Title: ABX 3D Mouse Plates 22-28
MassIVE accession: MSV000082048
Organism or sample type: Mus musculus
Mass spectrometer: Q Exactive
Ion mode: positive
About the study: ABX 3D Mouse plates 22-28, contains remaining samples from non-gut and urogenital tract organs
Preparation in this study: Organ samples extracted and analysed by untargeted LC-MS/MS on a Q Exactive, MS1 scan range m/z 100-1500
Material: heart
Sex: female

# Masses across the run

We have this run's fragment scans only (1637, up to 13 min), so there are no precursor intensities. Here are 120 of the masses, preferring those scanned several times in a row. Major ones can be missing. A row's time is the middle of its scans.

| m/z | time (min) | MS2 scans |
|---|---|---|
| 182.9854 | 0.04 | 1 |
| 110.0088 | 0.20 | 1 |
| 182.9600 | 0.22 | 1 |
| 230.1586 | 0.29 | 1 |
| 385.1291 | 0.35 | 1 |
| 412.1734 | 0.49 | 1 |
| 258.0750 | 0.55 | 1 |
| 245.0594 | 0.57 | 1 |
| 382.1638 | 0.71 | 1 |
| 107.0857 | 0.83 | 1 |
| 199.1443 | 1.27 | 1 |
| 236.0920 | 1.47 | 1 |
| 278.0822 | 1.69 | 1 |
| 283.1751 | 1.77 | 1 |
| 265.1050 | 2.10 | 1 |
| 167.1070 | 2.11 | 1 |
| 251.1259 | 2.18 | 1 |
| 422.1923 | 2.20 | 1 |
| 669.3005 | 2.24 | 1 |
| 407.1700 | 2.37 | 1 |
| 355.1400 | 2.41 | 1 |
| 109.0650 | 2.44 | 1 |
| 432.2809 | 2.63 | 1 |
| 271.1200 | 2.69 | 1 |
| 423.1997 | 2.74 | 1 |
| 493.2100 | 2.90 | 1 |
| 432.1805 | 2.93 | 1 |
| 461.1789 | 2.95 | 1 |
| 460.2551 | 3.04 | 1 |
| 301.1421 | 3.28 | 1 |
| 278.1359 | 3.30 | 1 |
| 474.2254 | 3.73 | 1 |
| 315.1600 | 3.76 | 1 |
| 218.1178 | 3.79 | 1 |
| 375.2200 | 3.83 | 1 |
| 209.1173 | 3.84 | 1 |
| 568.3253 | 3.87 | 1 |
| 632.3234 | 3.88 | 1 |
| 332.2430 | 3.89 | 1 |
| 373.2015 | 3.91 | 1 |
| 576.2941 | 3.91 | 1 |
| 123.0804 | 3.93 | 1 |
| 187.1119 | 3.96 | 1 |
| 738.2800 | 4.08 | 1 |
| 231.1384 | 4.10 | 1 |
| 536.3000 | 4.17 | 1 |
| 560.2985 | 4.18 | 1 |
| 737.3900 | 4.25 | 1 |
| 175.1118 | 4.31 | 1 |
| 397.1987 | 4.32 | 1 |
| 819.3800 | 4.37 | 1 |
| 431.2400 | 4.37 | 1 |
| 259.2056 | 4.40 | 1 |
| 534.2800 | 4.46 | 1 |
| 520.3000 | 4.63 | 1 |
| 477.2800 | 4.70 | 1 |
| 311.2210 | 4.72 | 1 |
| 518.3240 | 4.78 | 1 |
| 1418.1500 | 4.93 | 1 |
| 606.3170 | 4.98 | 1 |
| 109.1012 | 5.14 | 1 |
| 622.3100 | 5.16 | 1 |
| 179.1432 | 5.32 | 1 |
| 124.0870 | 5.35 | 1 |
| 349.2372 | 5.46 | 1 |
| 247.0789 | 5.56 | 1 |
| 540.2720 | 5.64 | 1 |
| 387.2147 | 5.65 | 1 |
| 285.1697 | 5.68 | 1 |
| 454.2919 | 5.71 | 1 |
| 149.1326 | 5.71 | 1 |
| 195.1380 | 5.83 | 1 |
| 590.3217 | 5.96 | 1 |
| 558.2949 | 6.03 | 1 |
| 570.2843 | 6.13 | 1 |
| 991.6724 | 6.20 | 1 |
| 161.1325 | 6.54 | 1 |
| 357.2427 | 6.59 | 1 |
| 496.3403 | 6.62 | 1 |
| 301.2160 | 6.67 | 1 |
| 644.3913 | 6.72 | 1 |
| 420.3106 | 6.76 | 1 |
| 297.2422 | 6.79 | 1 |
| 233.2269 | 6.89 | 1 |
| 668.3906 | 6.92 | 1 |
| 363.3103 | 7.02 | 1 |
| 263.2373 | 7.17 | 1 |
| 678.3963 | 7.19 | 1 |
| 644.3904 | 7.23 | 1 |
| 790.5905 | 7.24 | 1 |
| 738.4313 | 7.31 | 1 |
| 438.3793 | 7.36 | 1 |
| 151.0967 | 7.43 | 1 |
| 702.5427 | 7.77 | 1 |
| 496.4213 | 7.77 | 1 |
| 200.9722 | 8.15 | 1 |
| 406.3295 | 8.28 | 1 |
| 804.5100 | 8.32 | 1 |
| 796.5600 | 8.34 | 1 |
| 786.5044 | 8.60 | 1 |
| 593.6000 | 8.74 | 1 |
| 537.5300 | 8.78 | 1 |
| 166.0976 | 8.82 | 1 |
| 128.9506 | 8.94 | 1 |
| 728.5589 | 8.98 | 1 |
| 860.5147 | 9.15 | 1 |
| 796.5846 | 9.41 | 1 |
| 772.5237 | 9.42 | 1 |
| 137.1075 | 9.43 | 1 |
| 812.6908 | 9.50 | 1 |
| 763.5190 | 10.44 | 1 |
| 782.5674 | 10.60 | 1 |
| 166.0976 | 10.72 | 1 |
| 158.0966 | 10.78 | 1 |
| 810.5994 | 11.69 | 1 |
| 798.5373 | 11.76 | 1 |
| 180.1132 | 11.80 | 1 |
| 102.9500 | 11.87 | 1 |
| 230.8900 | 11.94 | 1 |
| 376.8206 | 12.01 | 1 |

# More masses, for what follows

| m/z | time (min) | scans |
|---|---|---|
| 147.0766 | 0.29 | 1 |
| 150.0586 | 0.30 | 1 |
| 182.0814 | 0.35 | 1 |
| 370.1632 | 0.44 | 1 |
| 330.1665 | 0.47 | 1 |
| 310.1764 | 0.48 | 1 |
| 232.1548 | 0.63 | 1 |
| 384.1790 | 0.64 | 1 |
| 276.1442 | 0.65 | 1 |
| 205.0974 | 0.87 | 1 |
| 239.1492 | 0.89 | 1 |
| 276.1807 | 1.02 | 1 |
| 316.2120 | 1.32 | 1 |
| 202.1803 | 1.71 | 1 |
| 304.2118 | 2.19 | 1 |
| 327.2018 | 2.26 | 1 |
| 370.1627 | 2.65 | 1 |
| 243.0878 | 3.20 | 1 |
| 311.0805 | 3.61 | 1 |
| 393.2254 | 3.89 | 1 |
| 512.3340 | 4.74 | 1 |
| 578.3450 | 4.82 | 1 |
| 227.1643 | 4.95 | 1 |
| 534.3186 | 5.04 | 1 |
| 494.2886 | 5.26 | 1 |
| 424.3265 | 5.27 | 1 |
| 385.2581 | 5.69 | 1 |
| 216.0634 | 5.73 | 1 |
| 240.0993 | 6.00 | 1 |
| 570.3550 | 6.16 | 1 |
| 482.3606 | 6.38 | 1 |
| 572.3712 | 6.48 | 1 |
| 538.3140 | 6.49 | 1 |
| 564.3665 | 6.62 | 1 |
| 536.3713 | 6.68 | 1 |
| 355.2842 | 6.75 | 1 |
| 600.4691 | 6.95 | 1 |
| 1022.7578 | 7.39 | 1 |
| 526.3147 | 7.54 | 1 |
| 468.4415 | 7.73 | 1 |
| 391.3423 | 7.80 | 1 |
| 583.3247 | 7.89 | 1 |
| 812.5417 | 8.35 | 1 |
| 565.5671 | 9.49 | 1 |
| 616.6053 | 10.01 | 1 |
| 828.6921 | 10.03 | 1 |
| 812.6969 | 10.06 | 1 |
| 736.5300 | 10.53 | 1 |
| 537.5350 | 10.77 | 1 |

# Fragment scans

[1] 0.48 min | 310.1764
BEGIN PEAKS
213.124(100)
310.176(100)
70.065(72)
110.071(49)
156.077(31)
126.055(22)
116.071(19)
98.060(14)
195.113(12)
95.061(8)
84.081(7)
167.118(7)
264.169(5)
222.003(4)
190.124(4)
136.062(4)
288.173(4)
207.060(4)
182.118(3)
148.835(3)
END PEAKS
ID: Tentatively Pro-Pro-Pro, O=C(O)C1CCCN1C(=O)C1CCCN1C(=O)C1CCCN1 or a related isomer (C15H23N3O4, [M+H]+). Confidence 0.65.
Assigned peaks:
- m/z 310.176 C15H24N3O4+ precursor
- m/z 213.124 C10H17N2O3+ (C5H7NO lost)
- m/z 195.113 C10H15N2O2+
- m/z 190.124 C12H16NO+
- m/z 167.118 C9H15N2O+
- m/z 156.077 C6H10N3O2+
- m/z 126.055 C6H8NO2+
- m/z 116.071 C5H10NO2+
- m/z 110.071 C5H8N3+
- m/z 98.060 C5H8NO+
- m/z 95.061 C5H7N2+
- m/z 84.081 C5H10N+
- m/z 70.065 C4H8N+

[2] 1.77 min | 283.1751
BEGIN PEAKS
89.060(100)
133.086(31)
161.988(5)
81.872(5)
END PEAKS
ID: C12H26O7, seen as [M+H]+; assigned to Hexaethylene glycol, OCCOCCOCCOCCOCCOCCO. Confidence 0.90. Likely class: Organooxygen compounds.
Assigned peaks:
- m/z 133.086 C6H13O3+
- m/z 89.060 C4H9O2+
Chance of each structure for C12H26O7 [M+H]+:
- Hexaethylene glycol, OCCOCCOCCOCCOCCOCCO (0.90)
- something else (0.10)

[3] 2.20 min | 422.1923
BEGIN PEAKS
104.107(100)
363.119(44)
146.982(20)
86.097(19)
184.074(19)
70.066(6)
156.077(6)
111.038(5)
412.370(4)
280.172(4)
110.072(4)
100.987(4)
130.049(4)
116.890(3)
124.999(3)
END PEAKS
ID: A weak lead: LPC 8:0;O, C16H34NO8P, [M+Na]+. Confidence 0.80.
Assigned peaks:
- m/z 363.119 C13H25NaO8P+ (C3H9N lost)
- m/z 146.982 C2H5NaO4P+
- m/z 104.107 C5H14NO+
- m/z 86.097 C5H12N+
- m/z 70.066 C4H8N+

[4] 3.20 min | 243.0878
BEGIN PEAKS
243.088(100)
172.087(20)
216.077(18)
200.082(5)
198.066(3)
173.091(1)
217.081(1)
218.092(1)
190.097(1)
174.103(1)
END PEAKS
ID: Putatively lumichrome (C12H10N4O2, [M+H]+): c12cc(C)c(C)cc1nc1nc(O)nc(O)c1n2 Stereochemistry is not determined. (Organoheterocyclic compounds > Pteridines and derivatives).
Assigned peaks:
- m/z 243.088 C12H11N4O2+ precursor
- m/z 216.077 C11H10N3O2+ (HCN lost)
- m/z 200.082 C11H10N3O+ (HNCO lost)
- m/z 198.066 C11H8N3O+ (CH3NO lost)
- m/z 172.087 C10H10N3+ (C2HNO2 lost)

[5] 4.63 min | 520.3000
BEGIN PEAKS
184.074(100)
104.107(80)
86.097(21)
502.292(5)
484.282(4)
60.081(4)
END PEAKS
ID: A weak lead: LPC 17:3;O, C25H46NO8P, [M+H]+. Confidence 0.65.
Assigned peaks:
- m/z 502.292 C25H45NO7P+ (H2O lost)
- m/z 484.282 C25H43NO6P+ (2 H2O lost)
- m/z 184.074 C5H15NO4P+
- m/z 104.107 C5H14NO+
- m/z 86.097 C5H12N+

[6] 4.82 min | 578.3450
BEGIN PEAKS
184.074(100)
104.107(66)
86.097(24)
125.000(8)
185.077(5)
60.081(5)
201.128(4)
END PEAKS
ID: Likely the lipid PC 20:2;O (C28H52NO9P, [M+H]+). Confidence 0.83.
Assigned peaks:
- m/z 201.128 C14H17O+
- m/z 184.074 C5H15NO4P+
- m/z 125.000 C2H6O4P+
- m/z 104.107 C5H14NO+
- m/z 86.097 C5H12N+
- m/z 60.081 C3H10N+

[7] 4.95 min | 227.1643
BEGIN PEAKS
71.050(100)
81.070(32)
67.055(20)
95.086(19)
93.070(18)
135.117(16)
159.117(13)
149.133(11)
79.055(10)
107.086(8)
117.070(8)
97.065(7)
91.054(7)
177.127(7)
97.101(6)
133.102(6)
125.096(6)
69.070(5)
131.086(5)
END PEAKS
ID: A weak lead: FA 12:2;O methyl ester, C13H22O3, [M+H]+. Confidence 0.59.
Assigned peaks:
- m/z 177.127 C12H17O+
- m/z 159.117 C12H15+
- m/z 149.133 C11H17+ (C2H6O3 lost)
- m/z 135.117 C10H15+ (C3H8O3 lost)
- m/z 133.102 C10H13+
- m/z 131.086 C10H11+
- m/z 125.096 C8H13O+
- m/z 117.070 C9H9+
- m/z 107.086 C8H11+
- m/z 97.101 C7H13+
- m/z 97.065 C6H9O+
- m/z 95.086 C7H11+
- m/z 93.070 C7H9+
- m/z 91.054 C7H7+
- m/z 81.070 C6H9+
- m/z 79.055 C6H7+
- m/z 71.050 C4H7O+
- m/z 69.070 C5H9+
- m/z 67.055 C5H7+

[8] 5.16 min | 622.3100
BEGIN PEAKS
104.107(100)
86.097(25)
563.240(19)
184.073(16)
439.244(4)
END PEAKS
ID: A weak lead: PC 22:5;O, C30H50NO9P, [M+Na]+. Confidence 0.63.
Assigned peaks:
- m/z 563.240 C27H41NaO9P+ (C3H9N lost)
- m/z 104.107 C5H14NO+
- m/z 86.097 C5H12N+

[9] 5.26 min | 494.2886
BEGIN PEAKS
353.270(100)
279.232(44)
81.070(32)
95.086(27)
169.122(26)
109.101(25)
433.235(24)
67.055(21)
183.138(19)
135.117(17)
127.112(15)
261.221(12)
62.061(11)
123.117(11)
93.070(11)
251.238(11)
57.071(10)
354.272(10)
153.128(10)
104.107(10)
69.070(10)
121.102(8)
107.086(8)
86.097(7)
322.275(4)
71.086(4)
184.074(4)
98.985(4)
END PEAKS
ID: Lipid PE 18:1 (C23H44NO8P, [M+H]+); chains and positions are not fixed. Confidence 0.91.
Assigned peaks:
- m/z 433.235 C21H38O7P+ (C2H7NO lost)
- m/z 353.270 C21H37O4+
- m/z 322.275 C20H36NO2+
- m/z 279.232 C18H31O2+
- m/z 261.221 C18H29O+
- m/z 251.238 C17H31O+
- m/z 184.074 C5H15NO4P+
- m/z 183.138 C11H19O2+
- m/z 169.122 C10H17O2+
- m/z 153.128 C10H17O+
- m/z 135.117 C10H15+
- m/z 127.112 C8H15O+
- m/z 123.117 C9H15+
- m/z 121.102 C9H13+
- m/z 109.101 C8H13+
- m/z 107.086 C8H11+
- m/z 104.107 C5H14NO+
- m/z 98.985 H4O4P+
- m/z 95.086 C7H11+
- m/z 93.070 C7H9+
- m/z 86.097 C5H12N+
- m/z 81.070 C6H9+
- m/z 71.086 C5H11+
- m/z 69.070 C5H9+
- m/z 67.055 C5H7+
- m/z 62.061 C2H8NO+
- m/z 57.071 C4H9+

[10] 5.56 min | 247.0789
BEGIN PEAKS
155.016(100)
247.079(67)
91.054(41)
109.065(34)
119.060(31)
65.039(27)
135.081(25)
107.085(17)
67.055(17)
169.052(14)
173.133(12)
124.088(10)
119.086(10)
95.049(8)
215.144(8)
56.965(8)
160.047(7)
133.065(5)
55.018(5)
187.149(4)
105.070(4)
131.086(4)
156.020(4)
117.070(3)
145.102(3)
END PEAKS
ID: Likely 1-methyl-4-(4-methylphenyl)sulfonylbenzene, Cc1ccc(S(=O)(=O)c2ccc(C)cc2)cc1 (C14H14O2S, [M+H]+). Confidence 0.71. Likely class: Benzene and substituted derivatives.
Assigned peaks:
- m/z 247.079 C14H15O2S+ precursor
- m/z 155.016 C7H7O2S+ (C7H8 lost)
- m/z 135.081 C9H11O+
- m/z 133.065 C9H9O+
- m/z 131.086 C10H11+
- m/z 119.086 C9H11+
- m/z 109.065 C7H9O+
- m/z 107.085 C8H11+
- m/z 105.070 C8H9+
- m/z 95.049 C6H7O+
- m/z 91.054 C7H7+
- m/z 67.055 C5H7+
- m/z 65.039 C5H5+
- m/z 55.018 C3H3O+
Chance of each structure for C14H14O2S [M+H]+:
- 1-methyl-4-(4-methylphenyl)sulfonylbenzene, Cc1ccc(S(=O)(=O)c2ccc(C)cc2)cc1 (0.71)
- something else (0.29)

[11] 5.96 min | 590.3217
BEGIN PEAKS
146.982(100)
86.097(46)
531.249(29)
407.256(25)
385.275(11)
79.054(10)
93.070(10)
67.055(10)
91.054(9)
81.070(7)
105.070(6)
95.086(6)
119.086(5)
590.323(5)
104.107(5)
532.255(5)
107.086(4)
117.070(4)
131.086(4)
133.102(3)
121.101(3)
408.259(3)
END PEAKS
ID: A weak lead: LPC 22:6, C30H50NO7P, [M+Na]+. Confidence 0.60.
Assigned peaks:
- m/z 590.323 C30H50NNaO7P+ precursor
- m/z 531.249 C27H41NaO7P+ (C3H9N lost)
- m/z 385.275 C25H37O3+
- m/z 146.982 C2H5NaO4P+
- m/z 119.086 C9H11+
- m/z 107.086 C8H11+
- m/z 105.070 C8H9+
- m/z 104.107 C5H14NO+
- m/z 95.086 C7H11+
- m/z 93.070 C7H9+
- m/z 91.054 C7H7+
- m/z 86.097 C5H12N+
- m/z 81.070 C6H9+
- m/z 79.054 C6H7+
- m/z 67.055 C5H7+

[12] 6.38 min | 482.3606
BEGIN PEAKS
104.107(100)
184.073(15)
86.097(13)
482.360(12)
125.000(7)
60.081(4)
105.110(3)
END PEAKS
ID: C24H52NO6P, seen as [M+H]+: LPC O-16:0. Compound class: ether lysophosphatidylcholine.
Assigned peaks:
- m/z 482.360 C24H53NO6P+ precursor
- m/z 184.073 C5H15NO4P+
- m/z 125.000 C2H6O4P+
- m/z 104.107 C5H14NO+
- m/z 86.097 C5H12N+
- m/z 60.081 C3H10N+

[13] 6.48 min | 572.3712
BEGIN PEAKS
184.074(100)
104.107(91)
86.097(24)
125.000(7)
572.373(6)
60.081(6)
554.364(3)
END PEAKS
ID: lysophosphatidylcholine; LPC 22:4; C30H54NO7P; [M+H]+.
Assigned peaks:
- m/z 572.373 C30H55NO7P+ precursor
- m/z 184.074 C5H15NO4P+
- m/z 125.000 C2H6O4P+
- m/z 104.107 C5H14NO+
- m/z 86.097 C5H12N+
- m/z 60.081 C3H10N+

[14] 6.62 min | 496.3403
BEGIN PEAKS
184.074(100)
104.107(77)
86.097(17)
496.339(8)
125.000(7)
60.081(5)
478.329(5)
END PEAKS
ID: Lipid: LPC 16:0 (C24H50NO7P, [M+H]+).
Assigned peaks:
- m/z 496.339 C24H51NO7P+ precursor
- m/z 478.329 C24H49NO6P+ (H2O lost)
- m/z 184.074 C5H15NO4P+
- m/z 125.000 C2H6O4P+
- m/z 104.107 C5H14NO+
- m/z 86.097 C5H12N+
- m/z 60.081 C3H10N+

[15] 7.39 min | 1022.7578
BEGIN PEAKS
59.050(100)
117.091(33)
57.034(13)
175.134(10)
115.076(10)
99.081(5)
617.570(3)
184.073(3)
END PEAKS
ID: [M+NH4]+ of C51H104O18; best candidate, uncertain: CC(O)COC(C)COC(C)COC(C)COC(C)COC(C)COC(C)COC(C)COC(C)COC(C)COC(C)COC(C)COC(C)COC(C)COC(C)COC(C)COC(C)CO. Confidence 0.67.
Assigned peaks:
- m/z 175.134 C9H19O3+
- m/z 117.091 C6H13O2+
- m/z 115.076 C6H11O2+
- m/z 99.081 C6H11O+
- m/z 59.050 C3H7O+
- m/z 57.034 C3H5O+
Chance of each structure for C51H104O18 [M+NH4]+:
- CC(O)COC(C)COC(C)COC(C)COC(C)COC(C)COC(C)COC(C)COC(C)COC(C)COC(C)COC(C)COC(C)COC(C)COC(C)COC(C)COC(C)CO (0.67)
- something else (0.33)

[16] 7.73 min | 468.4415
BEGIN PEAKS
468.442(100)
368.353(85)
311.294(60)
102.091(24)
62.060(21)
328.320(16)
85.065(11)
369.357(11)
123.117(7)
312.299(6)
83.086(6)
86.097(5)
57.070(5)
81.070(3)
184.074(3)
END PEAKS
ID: Likely CCCCCCCCCCCCCCCCCC(=O)OCCN1C(C)(C)CC(O)CC1(C)C or a close isomer (C29H57NO3, [M+H]+). Confidence 0.71. Likely class: Fatty Acyls.
Assigned peaks:
- m/z 468.442 C29H58NO3+ precursor
- m/z 368.353 C23H46NO2+
- m/z 328.320 C20H42NO2+
- m/z 311.294 C20H39O2+
- m/z 123.117 C9H15+
- m/z 102.091 C5H12NO+
- m/z 86.097 C5H12N+
- m/z 85.065 C5H9O+
- m/z 83.086 C6H11+
- m/z 62.060 C2H8NO+
- m/z 57.070 C4H9+

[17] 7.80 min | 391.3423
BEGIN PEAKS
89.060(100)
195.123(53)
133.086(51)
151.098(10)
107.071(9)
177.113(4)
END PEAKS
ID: Likely 2-[2-[2-(2-tetradecoxyethoxy)ethoxy]ethoxy]ethanol, CCCCCCCCCCCCCCOCCOCCOCCOCCO or a close isomer (C22H46O5, [M+H]+). Confidence 0.72. Likely class: Organooxygen compounds.
Assigned peaks:
- m/z 195.123 C8H19O5+
- m/z 151.098 C6H15O4+
- m/z 107.071 C4H11O3+

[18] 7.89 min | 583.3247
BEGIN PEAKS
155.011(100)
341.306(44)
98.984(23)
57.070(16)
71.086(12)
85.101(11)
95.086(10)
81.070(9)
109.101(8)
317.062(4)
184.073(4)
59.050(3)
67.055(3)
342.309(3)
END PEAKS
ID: Likely the lipid LPI 18:0 (C27H53O12P, [M+H-H2O]+). Confidence 0.81.
Assigned peaks:
- m/z 341.306 C21H41O3+
- m/z 155.011 C3H8O5P+
- m/z 109.101 C8H13+
- m/z 98.984 H4O4P+
- m/z 95.086 C7H11+
- m/z 85.101 C6H13+
- m/z 81.070 C6H9+
- m/z 71.086 C5H11+
- m/z 57.070 C4H9+

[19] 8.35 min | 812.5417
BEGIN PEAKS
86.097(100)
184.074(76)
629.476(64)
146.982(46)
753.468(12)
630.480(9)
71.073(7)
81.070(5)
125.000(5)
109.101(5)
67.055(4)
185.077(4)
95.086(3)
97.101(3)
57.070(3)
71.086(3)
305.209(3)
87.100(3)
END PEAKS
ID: A weak lead: PC 34:2;O2, C42H80NO10P, [M+Na]+. Confidence 0.57.
Assigned peaks:
- m/z 753.468 C39H71NaO10P+ (C3H9N lost)
- m/z 146.982 C2H5NaO4P+
- m/z 109.101 C8H13+
- m/z 86.097 C5H12N+
- m/z 81.070 C6H9+

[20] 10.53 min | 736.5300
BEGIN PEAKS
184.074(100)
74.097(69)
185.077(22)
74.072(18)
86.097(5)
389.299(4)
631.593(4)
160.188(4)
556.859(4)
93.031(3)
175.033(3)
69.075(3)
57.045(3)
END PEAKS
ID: Lipid: PC O-34:6 (C42H74NO7P, [M+H]+). Sum composition; the individual chains are not resolved.
Assigned peaks:
- m/z 184.074 C5H15NO4P+
- m/z 86.097 C5H12N+
- m/z 74.097 C4H12N+

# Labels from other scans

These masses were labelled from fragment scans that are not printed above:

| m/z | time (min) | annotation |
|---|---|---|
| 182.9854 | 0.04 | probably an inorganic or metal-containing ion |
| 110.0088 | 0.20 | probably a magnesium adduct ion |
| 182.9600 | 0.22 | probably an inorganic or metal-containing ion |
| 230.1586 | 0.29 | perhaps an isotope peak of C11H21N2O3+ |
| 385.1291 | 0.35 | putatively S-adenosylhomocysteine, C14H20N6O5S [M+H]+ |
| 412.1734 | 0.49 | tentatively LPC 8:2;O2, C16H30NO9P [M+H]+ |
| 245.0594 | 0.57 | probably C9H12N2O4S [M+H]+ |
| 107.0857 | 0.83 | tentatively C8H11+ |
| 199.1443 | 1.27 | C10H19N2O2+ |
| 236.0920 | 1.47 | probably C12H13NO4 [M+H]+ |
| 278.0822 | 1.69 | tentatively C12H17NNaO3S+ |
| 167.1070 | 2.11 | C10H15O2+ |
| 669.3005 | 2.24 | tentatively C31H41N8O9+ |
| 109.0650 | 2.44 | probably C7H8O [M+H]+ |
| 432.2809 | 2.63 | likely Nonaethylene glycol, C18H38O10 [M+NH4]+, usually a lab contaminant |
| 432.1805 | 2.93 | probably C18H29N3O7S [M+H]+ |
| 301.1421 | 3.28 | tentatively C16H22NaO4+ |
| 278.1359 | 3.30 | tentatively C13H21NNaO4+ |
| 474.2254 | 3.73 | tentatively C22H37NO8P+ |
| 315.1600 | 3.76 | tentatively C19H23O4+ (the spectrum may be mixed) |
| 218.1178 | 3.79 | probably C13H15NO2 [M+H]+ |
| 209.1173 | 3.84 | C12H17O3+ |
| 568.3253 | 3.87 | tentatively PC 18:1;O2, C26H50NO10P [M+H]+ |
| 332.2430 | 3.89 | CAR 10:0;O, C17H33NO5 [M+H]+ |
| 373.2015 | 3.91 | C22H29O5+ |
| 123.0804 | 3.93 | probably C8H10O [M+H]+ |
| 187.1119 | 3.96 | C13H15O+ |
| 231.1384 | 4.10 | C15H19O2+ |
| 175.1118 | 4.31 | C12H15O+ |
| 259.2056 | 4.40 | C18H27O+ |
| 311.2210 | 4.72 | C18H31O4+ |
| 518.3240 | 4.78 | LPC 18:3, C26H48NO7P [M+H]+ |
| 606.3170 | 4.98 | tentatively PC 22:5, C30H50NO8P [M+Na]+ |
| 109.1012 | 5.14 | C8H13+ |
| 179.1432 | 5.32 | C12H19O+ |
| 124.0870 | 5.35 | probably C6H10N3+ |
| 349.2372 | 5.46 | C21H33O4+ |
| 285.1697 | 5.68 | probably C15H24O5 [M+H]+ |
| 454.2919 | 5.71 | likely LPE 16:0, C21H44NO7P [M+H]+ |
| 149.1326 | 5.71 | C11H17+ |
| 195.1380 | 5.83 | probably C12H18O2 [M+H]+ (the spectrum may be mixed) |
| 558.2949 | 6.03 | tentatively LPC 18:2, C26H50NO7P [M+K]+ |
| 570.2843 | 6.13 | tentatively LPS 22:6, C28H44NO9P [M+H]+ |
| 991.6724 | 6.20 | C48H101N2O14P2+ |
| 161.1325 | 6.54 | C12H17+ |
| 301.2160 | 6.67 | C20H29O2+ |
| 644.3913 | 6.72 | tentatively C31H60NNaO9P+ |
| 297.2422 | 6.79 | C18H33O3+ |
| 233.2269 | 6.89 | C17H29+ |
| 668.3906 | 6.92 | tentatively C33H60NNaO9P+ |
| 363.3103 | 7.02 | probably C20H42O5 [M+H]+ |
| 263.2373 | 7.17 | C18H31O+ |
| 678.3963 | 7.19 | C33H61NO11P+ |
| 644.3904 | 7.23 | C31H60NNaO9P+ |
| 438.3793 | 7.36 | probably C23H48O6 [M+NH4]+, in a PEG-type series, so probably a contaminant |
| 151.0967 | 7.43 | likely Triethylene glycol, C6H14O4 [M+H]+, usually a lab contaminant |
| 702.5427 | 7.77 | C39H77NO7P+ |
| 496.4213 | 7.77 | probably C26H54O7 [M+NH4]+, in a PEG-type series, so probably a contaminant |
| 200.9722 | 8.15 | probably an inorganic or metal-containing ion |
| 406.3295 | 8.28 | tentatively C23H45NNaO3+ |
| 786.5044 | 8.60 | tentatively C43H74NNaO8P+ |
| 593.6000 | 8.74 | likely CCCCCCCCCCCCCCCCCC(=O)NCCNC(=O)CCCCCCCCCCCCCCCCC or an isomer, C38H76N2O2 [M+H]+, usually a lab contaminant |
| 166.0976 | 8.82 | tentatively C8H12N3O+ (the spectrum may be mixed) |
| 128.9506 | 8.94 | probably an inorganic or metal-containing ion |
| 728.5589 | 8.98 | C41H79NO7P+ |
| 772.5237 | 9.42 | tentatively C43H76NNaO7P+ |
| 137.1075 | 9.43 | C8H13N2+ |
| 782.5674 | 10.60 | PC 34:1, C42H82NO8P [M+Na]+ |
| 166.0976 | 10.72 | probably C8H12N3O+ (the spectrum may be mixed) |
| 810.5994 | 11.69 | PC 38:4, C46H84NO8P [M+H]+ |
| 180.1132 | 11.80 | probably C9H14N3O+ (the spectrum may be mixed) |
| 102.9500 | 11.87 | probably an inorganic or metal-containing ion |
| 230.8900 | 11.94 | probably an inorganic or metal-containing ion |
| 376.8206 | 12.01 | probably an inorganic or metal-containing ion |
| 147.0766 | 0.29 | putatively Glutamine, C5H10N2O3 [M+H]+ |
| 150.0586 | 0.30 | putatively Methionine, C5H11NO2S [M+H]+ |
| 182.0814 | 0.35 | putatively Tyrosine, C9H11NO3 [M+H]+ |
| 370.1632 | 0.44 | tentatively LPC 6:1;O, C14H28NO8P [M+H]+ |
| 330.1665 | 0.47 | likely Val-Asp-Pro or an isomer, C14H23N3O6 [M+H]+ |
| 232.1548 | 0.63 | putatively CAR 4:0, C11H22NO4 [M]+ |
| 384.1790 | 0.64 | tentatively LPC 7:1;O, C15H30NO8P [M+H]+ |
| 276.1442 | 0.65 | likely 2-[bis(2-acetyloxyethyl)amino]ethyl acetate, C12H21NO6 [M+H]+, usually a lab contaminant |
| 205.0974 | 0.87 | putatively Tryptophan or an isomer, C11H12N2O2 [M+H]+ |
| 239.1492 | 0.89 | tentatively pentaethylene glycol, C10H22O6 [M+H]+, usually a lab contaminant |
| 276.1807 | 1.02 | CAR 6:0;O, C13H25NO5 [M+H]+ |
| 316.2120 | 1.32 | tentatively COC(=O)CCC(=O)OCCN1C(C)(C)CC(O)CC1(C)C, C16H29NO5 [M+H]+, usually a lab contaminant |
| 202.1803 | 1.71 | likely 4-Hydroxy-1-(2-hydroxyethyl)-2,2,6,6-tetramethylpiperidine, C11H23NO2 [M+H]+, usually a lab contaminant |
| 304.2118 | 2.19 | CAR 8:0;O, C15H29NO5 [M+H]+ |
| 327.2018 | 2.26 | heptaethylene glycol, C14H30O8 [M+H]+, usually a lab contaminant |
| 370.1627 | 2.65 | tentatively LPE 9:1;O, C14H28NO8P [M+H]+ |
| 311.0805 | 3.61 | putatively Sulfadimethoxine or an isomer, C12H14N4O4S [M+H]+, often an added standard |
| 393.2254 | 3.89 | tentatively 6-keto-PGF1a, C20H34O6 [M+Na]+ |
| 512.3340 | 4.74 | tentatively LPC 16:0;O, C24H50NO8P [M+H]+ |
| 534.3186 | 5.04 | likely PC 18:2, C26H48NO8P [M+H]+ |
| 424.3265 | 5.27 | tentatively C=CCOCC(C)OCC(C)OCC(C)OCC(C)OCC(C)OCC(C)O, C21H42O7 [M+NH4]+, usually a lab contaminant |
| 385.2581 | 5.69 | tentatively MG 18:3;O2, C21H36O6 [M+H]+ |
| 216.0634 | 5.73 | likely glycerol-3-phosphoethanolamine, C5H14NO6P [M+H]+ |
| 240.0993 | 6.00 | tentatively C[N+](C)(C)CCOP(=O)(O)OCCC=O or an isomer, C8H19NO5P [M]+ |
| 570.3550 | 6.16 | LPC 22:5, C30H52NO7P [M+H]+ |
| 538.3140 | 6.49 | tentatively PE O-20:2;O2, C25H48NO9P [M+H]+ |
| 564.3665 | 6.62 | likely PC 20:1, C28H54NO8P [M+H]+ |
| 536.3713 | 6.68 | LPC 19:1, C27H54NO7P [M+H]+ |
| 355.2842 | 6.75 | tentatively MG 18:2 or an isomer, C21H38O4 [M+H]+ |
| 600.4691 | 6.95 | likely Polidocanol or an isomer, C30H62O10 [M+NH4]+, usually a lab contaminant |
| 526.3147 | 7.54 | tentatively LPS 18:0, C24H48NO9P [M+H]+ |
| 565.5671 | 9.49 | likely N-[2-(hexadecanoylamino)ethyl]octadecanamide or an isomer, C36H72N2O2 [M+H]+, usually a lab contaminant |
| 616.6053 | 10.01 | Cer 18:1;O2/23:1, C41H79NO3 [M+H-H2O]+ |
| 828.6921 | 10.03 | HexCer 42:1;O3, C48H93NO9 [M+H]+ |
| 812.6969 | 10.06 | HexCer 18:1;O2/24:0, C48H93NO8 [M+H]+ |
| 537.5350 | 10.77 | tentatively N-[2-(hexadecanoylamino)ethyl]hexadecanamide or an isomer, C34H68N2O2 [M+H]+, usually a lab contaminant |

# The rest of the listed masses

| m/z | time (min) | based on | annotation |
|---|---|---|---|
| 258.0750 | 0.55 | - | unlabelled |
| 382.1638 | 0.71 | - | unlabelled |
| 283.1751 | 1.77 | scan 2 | Hexaethylene glycol, C12H26O7 [M+H]+, usually a lab contaminant |
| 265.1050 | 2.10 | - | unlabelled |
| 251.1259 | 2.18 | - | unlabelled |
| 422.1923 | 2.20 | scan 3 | tentatively LPC 8:0;O, C16H34NO8P [M+Na]+ |
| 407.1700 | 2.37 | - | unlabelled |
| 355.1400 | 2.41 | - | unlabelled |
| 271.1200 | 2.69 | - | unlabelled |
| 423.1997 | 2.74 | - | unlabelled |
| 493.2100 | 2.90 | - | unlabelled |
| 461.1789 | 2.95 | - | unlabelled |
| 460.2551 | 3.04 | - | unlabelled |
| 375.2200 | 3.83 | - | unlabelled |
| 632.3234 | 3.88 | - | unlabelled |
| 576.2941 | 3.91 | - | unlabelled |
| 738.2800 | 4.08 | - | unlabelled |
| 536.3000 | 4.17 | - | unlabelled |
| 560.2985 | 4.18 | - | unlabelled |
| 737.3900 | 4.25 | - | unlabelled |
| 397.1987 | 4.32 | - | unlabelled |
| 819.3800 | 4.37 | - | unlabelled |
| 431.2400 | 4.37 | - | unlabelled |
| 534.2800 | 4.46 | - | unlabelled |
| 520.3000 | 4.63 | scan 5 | tentatively LPC 17:3;O, C25H46NO8P [M+H]+ |
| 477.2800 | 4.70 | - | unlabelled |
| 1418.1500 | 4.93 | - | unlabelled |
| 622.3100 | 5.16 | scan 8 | tentatively PC 22:5;O, C30H50NO9P [M+Na]+ |
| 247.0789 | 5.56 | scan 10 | likely 1-methyl-4-(4-methylphenyl)sulfonylbenzene, C14H14O2S [M+H]+, usually a lab contaminant |
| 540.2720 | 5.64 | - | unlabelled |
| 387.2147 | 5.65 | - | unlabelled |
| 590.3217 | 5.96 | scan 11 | tentatively LPC 22:6, C30H50NO7P [M+Na]+ |
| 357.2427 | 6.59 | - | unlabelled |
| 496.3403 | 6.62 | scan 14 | LPC 16:0, C24H50NO7P [M+H]+ |
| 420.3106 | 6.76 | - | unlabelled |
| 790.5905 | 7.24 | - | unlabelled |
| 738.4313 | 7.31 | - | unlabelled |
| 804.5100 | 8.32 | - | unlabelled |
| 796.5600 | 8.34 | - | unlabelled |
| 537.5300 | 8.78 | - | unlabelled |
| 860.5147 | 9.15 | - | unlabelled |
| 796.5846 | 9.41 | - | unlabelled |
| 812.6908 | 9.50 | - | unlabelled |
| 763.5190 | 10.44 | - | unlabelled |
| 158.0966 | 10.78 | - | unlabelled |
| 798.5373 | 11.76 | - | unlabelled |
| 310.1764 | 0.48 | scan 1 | tentatively Pro-Pro-Pro or an isomer, C15H23N3O4 [M+H]+ |
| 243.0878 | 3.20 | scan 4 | putatively lumichrome, C12H10N4O2 [M+H]+ |
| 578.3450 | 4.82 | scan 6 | likely PC 20:2;O, C28H52NO9P [M+H]+ |
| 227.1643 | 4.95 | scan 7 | tentatively FA 12:2;O methyl ester, C13H22O3 [M+H]+ |
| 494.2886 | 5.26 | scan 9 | PE 18:1, C23H44NO8P [M+H]+ |
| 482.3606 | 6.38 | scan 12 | putatively LPC O-16:0, C24H52NO6P [M+H]+ |
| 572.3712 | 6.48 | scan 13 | LPC 22:4, C30H54NO7P [M+H]+ |
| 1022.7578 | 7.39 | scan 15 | tentatively CC(O)COC(C)COC(C)COC(C)COC(C)COC(C)COC(C)COC(C)COC(C)COC(C)COC(C)COC(C)COC(C)COC(C)COC(C)COC(C)COC(C)CO, C51H104O18 [M+NH4]+, usually a lab contaminant |
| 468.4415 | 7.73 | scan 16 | likely CCCCCCCCCCCCCCCCCC(=O)OCCN1C(C)(C)CC(O)CC1(C)C or an isomer, C29H57NO3 [M+H]+, usually a lab contaminant |
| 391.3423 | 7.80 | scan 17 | likely 2-[2-[2-(2-tetradecoxyethoxy)ethoxy]ethoxy]ethanol or an isomer, C22H46O5 [M+H]+, usually a lab contaminant |
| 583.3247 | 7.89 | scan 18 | likely LPI 18:0, C27H53O12P [M+H-H2O]+ |
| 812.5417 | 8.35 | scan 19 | tentatively PC 34:2;O2, C42H80NO10P [M+Na]+ |
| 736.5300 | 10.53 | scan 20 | PC O-34:6, C42H74NO7P [M+H]+ |

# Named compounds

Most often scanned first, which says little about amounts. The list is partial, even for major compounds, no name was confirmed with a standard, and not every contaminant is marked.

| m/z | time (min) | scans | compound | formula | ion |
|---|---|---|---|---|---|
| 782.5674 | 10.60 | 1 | PC 34:1 | C42H82NO8P | [M+Na]+ |
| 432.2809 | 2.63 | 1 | likely Nonaethylene glycol, usually a lab contaminant | C18H38O10 | [M+NH4]+ |
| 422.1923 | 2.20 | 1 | tentatively LPC 8:0;O | C16H34NO8P | [M+Na]+ |
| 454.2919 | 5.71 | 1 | likely LPE 16:0 | C21H44NO7P | [M+H]+ |
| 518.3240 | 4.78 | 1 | LPC 18:3 | C26H48NO7P | [M+H]+ |
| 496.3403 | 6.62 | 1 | LPC 16:0 | C24H50NO7P | [M+H]+ |
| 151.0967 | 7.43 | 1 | likely Triethylene glycol, usually a lab contaminant | C6H14O4 | [M+H]+ |
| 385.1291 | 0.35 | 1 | putatively S-adenosylhomocysteine | C14H20N6O5S | [M+H]+ |
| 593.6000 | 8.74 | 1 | likely CCCCCCCCCCCCCCCCCC(=O)NCCNC(=O)CCCCCCCCCCCCCCCCC or an isomer, usually a lab contaminant | C38H76N2O2 | [M+H]+ |
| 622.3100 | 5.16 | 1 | tentatively PC 22:5;O | C30H50NO9P | [M+Na]+ |
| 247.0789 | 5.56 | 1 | likely 1-methyl-4-(4-methylphenyl)sulfonylbenzene, usually a lab contaminant | C14H14O2S | [M+H]+ |
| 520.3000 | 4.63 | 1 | tentatively LPC 17:3;O | C25H46NO8P | [M+H]+ |
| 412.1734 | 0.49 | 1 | tentatively LPC 8:2;O2 | C16H30NO9P | [M+H]+ |
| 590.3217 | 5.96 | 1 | tentatively LPC 22:6 | C30H50NO7P | [M+Na]+ |
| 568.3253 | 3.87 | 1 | tentatively PC 18:1;O2 | C26H50NO10P | [M+H]+ |
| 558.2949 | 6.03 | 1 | tentatively LPC 18:2 | C26H50NO7P | [M+K]+ |
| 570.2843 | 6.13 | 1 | tentatively LPS 22:6 | C28H44NO9P | [M+H]+ |
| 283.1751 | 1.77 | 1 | Hexaethylene glycol, usually a lab contaminant | C12H26O7 | [M+H]+ |
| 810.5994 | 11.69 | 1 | PC 38:4 | C46H84NO8P | [M+H]+ |
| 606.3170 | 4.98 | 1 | tentatively PC 22:5 | C30H50NO8P | [M+Na]+ |
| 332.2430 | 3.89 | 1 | CAR 10:0;O | C17H33NO5 | [M+H]+ |
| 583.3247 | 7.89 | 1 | likely LPI 18:0 | C27H53O12P | [M+H-H2O]+ |
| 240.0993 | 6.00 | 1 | tentatively C[N+](C)(C)CCOP(=O)(O)OCCC=O or an isomer | C8H19NO5P | [M]+ |
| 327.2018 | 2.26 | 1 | heptaethylene glycol, usually a lab contaminant | C14H30O8 | [M+H]+ |
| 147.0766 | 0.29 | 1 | putatively Glutamine | C5H10N2O3 | [M+H]+ |
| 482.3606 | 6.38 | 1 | putatively LPC O-16:0 | C24H52NO6P | [M+H]+ |
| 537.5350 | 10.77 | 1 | tentatively N-[2-(hexadecanoylamino)ethyl]hexadecanamide or an isomer, usually a lab contaminant | C34H68N2O2 | [M+H]+ |
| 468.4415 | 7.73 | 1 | likely CCCCCCCCCCCCCCCCCC(=O)OCCN1C(C)(C)CC(O)CC1(C)C or an isomer, usually a lab contaminant | C29H57NO3 | [M+H]+ |
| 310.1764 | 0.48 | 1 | tentatively Pro-Pro-Pro or an isomer | C15H23N3O4 | [M+H]+ |
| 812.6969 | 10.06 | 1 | HexCer 18:1;O2/24:0 | C48H93NO8 | [M+H]+ |
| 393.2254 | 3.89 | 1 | tentatively 6-keto-PGF1a | C20H34O6 | [M+Na]+ |
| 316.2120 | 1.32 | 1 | tentatively COC(=O)CCC(=O)OCCN1C(C)(C)CC(O)CC1(C)C, usually a lab contaminant | C16H29NO5 | [M+H]+ |
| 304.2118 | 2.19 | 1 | CAR 8:0;O | C15H29NO5 | [M+H]+ |
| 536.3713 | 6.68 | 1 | LPC 19:1 | C27H54NO7P | [M+H]+ |
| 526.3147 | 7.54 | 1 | tentatively LPS 18:0 | C24H48NO9P | [M+H]+ |
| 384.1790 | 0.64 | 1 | tentatively LPC 7:1;O | C15H30NO8P | [M+H]+ |
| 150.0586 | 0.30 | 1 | putatively Methionine | C5H11NO2S | [M+H]+ |
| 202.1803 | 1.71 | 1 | likely 4-Hydroxy-1-(2-hydroxyethyl)-2,2,6,6-tetramethylpiperidine, usually a lab contaminant | C11H23NO2 | [M+H]+ |
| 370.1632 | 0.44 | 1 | tentatively LPC 6:1;O | C14H28NO8P | [M+H]+ |
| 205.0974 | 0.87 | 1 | putatively Tryptophan or an isomer | C11H12N2O2 | [M+H]+ |
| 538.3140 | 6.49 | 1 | tentatively PE O-20:2;O2 | C25H48NO9P | [M+H]+ |
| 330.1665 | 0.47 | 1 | likely Val-Asp-Pro or an isomer | C14H23N3O6 | [M+H]+ |
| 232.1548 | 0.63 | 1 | putatively CAR 4:0 | C11H22NO4 | [M]+ |
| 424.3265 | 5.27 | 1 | tentatively C=CCOCC(C)OCC(C)OCC(C)OCC(C)OCC(C)OCC(C)O, usually a lab contaminant | C21H42O7 | [M+NH4]+ |
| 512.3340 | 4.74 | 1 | tentatively LPC 16:0;O | C24H50NO8P | [M+H]+ |
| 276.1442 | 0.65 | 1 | likely 2-[bis(2-acetyloxyethyl)amino]ethyl acetate, usually a lab contaminant | C12H21NO6 | [M+H]+ |
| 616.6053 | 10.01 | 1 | Cer 18:1;O2/23:1 | C41H79NO3 | [M+H-H2O]+ |
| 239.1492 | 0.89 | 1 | tentatively pentaethylene glycol, usually a lab contaminant | C10H22O6 | [M+H]+ |
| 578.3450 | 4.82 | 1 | likely PC 20:2;O | C28H52NO9P | [M+H]+ |
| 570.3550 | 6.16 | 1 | LPC 22:5 | C30H52NO7P | [M+H]+ |
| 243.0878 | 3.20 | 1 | putatively lumichrome | C12H10N4O2 | [M+H]+ |
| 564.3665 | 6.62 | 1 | likely PC 20:1 | C28H54NO8P | [M+H]+ |
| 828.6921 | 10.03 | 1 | HexCer 42:1;O3 | C48H93NO9 | [M+H]+ |
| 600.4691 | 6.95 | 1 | likely Polidocanol or an isomer, usually a lab contaminant | C30H62O10 | [M+NH4]+ |
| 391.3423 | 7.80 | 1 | likely 2-[2-[2-(2-tetradecoxyethoxy)ethoxy]ethoxy]ethanol or an isomer, usually a lab contaminant | C22H46O5 | [M+H]+ |
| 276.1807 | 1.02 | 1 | CAR 6:0;O | C13H25NO5 | [M+H]+ |
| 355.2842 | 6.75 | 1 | tentatively MG 18:2 or an isomer | C21H38O4 | [M+H]+ |
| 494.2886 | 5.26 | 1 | PE 18:1 | C23H44NO8P | [M+H]+ |
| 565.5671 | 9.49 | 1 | likely N-[2-(hexadecanoylamino)ethyl]octadecanamide or an isomer, usually a lab contaminant | C36H72N2O2 | [M+H]+ |
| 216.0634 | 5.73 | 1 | likely glycerol-3-phosphoethanolamine | C5H14NO6P | [M+H]+ |
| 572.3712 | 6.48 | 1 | LPC 22:4 | C30H54NO7P | [M+H]+ |
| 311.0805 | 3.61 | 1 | putatively Sulfadimethoxine or an isomer, often an added standard | C12H14N4O4S | [M+H]+ |
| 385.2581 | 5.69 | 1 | tentatively MG 18:3;O2 | C21H36O6 | [M+H]+ |
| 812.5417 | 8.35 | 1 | tentatively PC 34:2;O2 | C42H80NO10P | [M+Na]+ |
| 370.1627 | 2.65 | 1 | tentatively LPE 9:1;O | C14H28NO8P | [M+H]+ |
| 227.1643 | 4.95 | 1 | tentatively FA 12:2;O methyl ester | C13H22O3 | [M+H]+ |
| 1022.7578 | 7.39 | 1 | tentatively CC(O)COC(C)COC(C)COC(C)COC(C)COC(C)COC(C)COC(C)COC(C)COC(C)COC(C)COC(C)COC(C)COC(C)COC(C)COC(C)COC(C)CO, usually a lab contaminant | C51H104O18 | [M+NH4]+ |
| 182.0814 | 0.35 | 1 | putatively Tyrosine | C9H11NO3 | [M+H]+ |
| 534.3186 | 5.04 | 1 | likely PC 18:2 | C26H48NO8P | [M+H]+ |
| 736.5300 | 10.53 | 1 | PC O-34:6 | C42H74NO7P | [M+H]+ |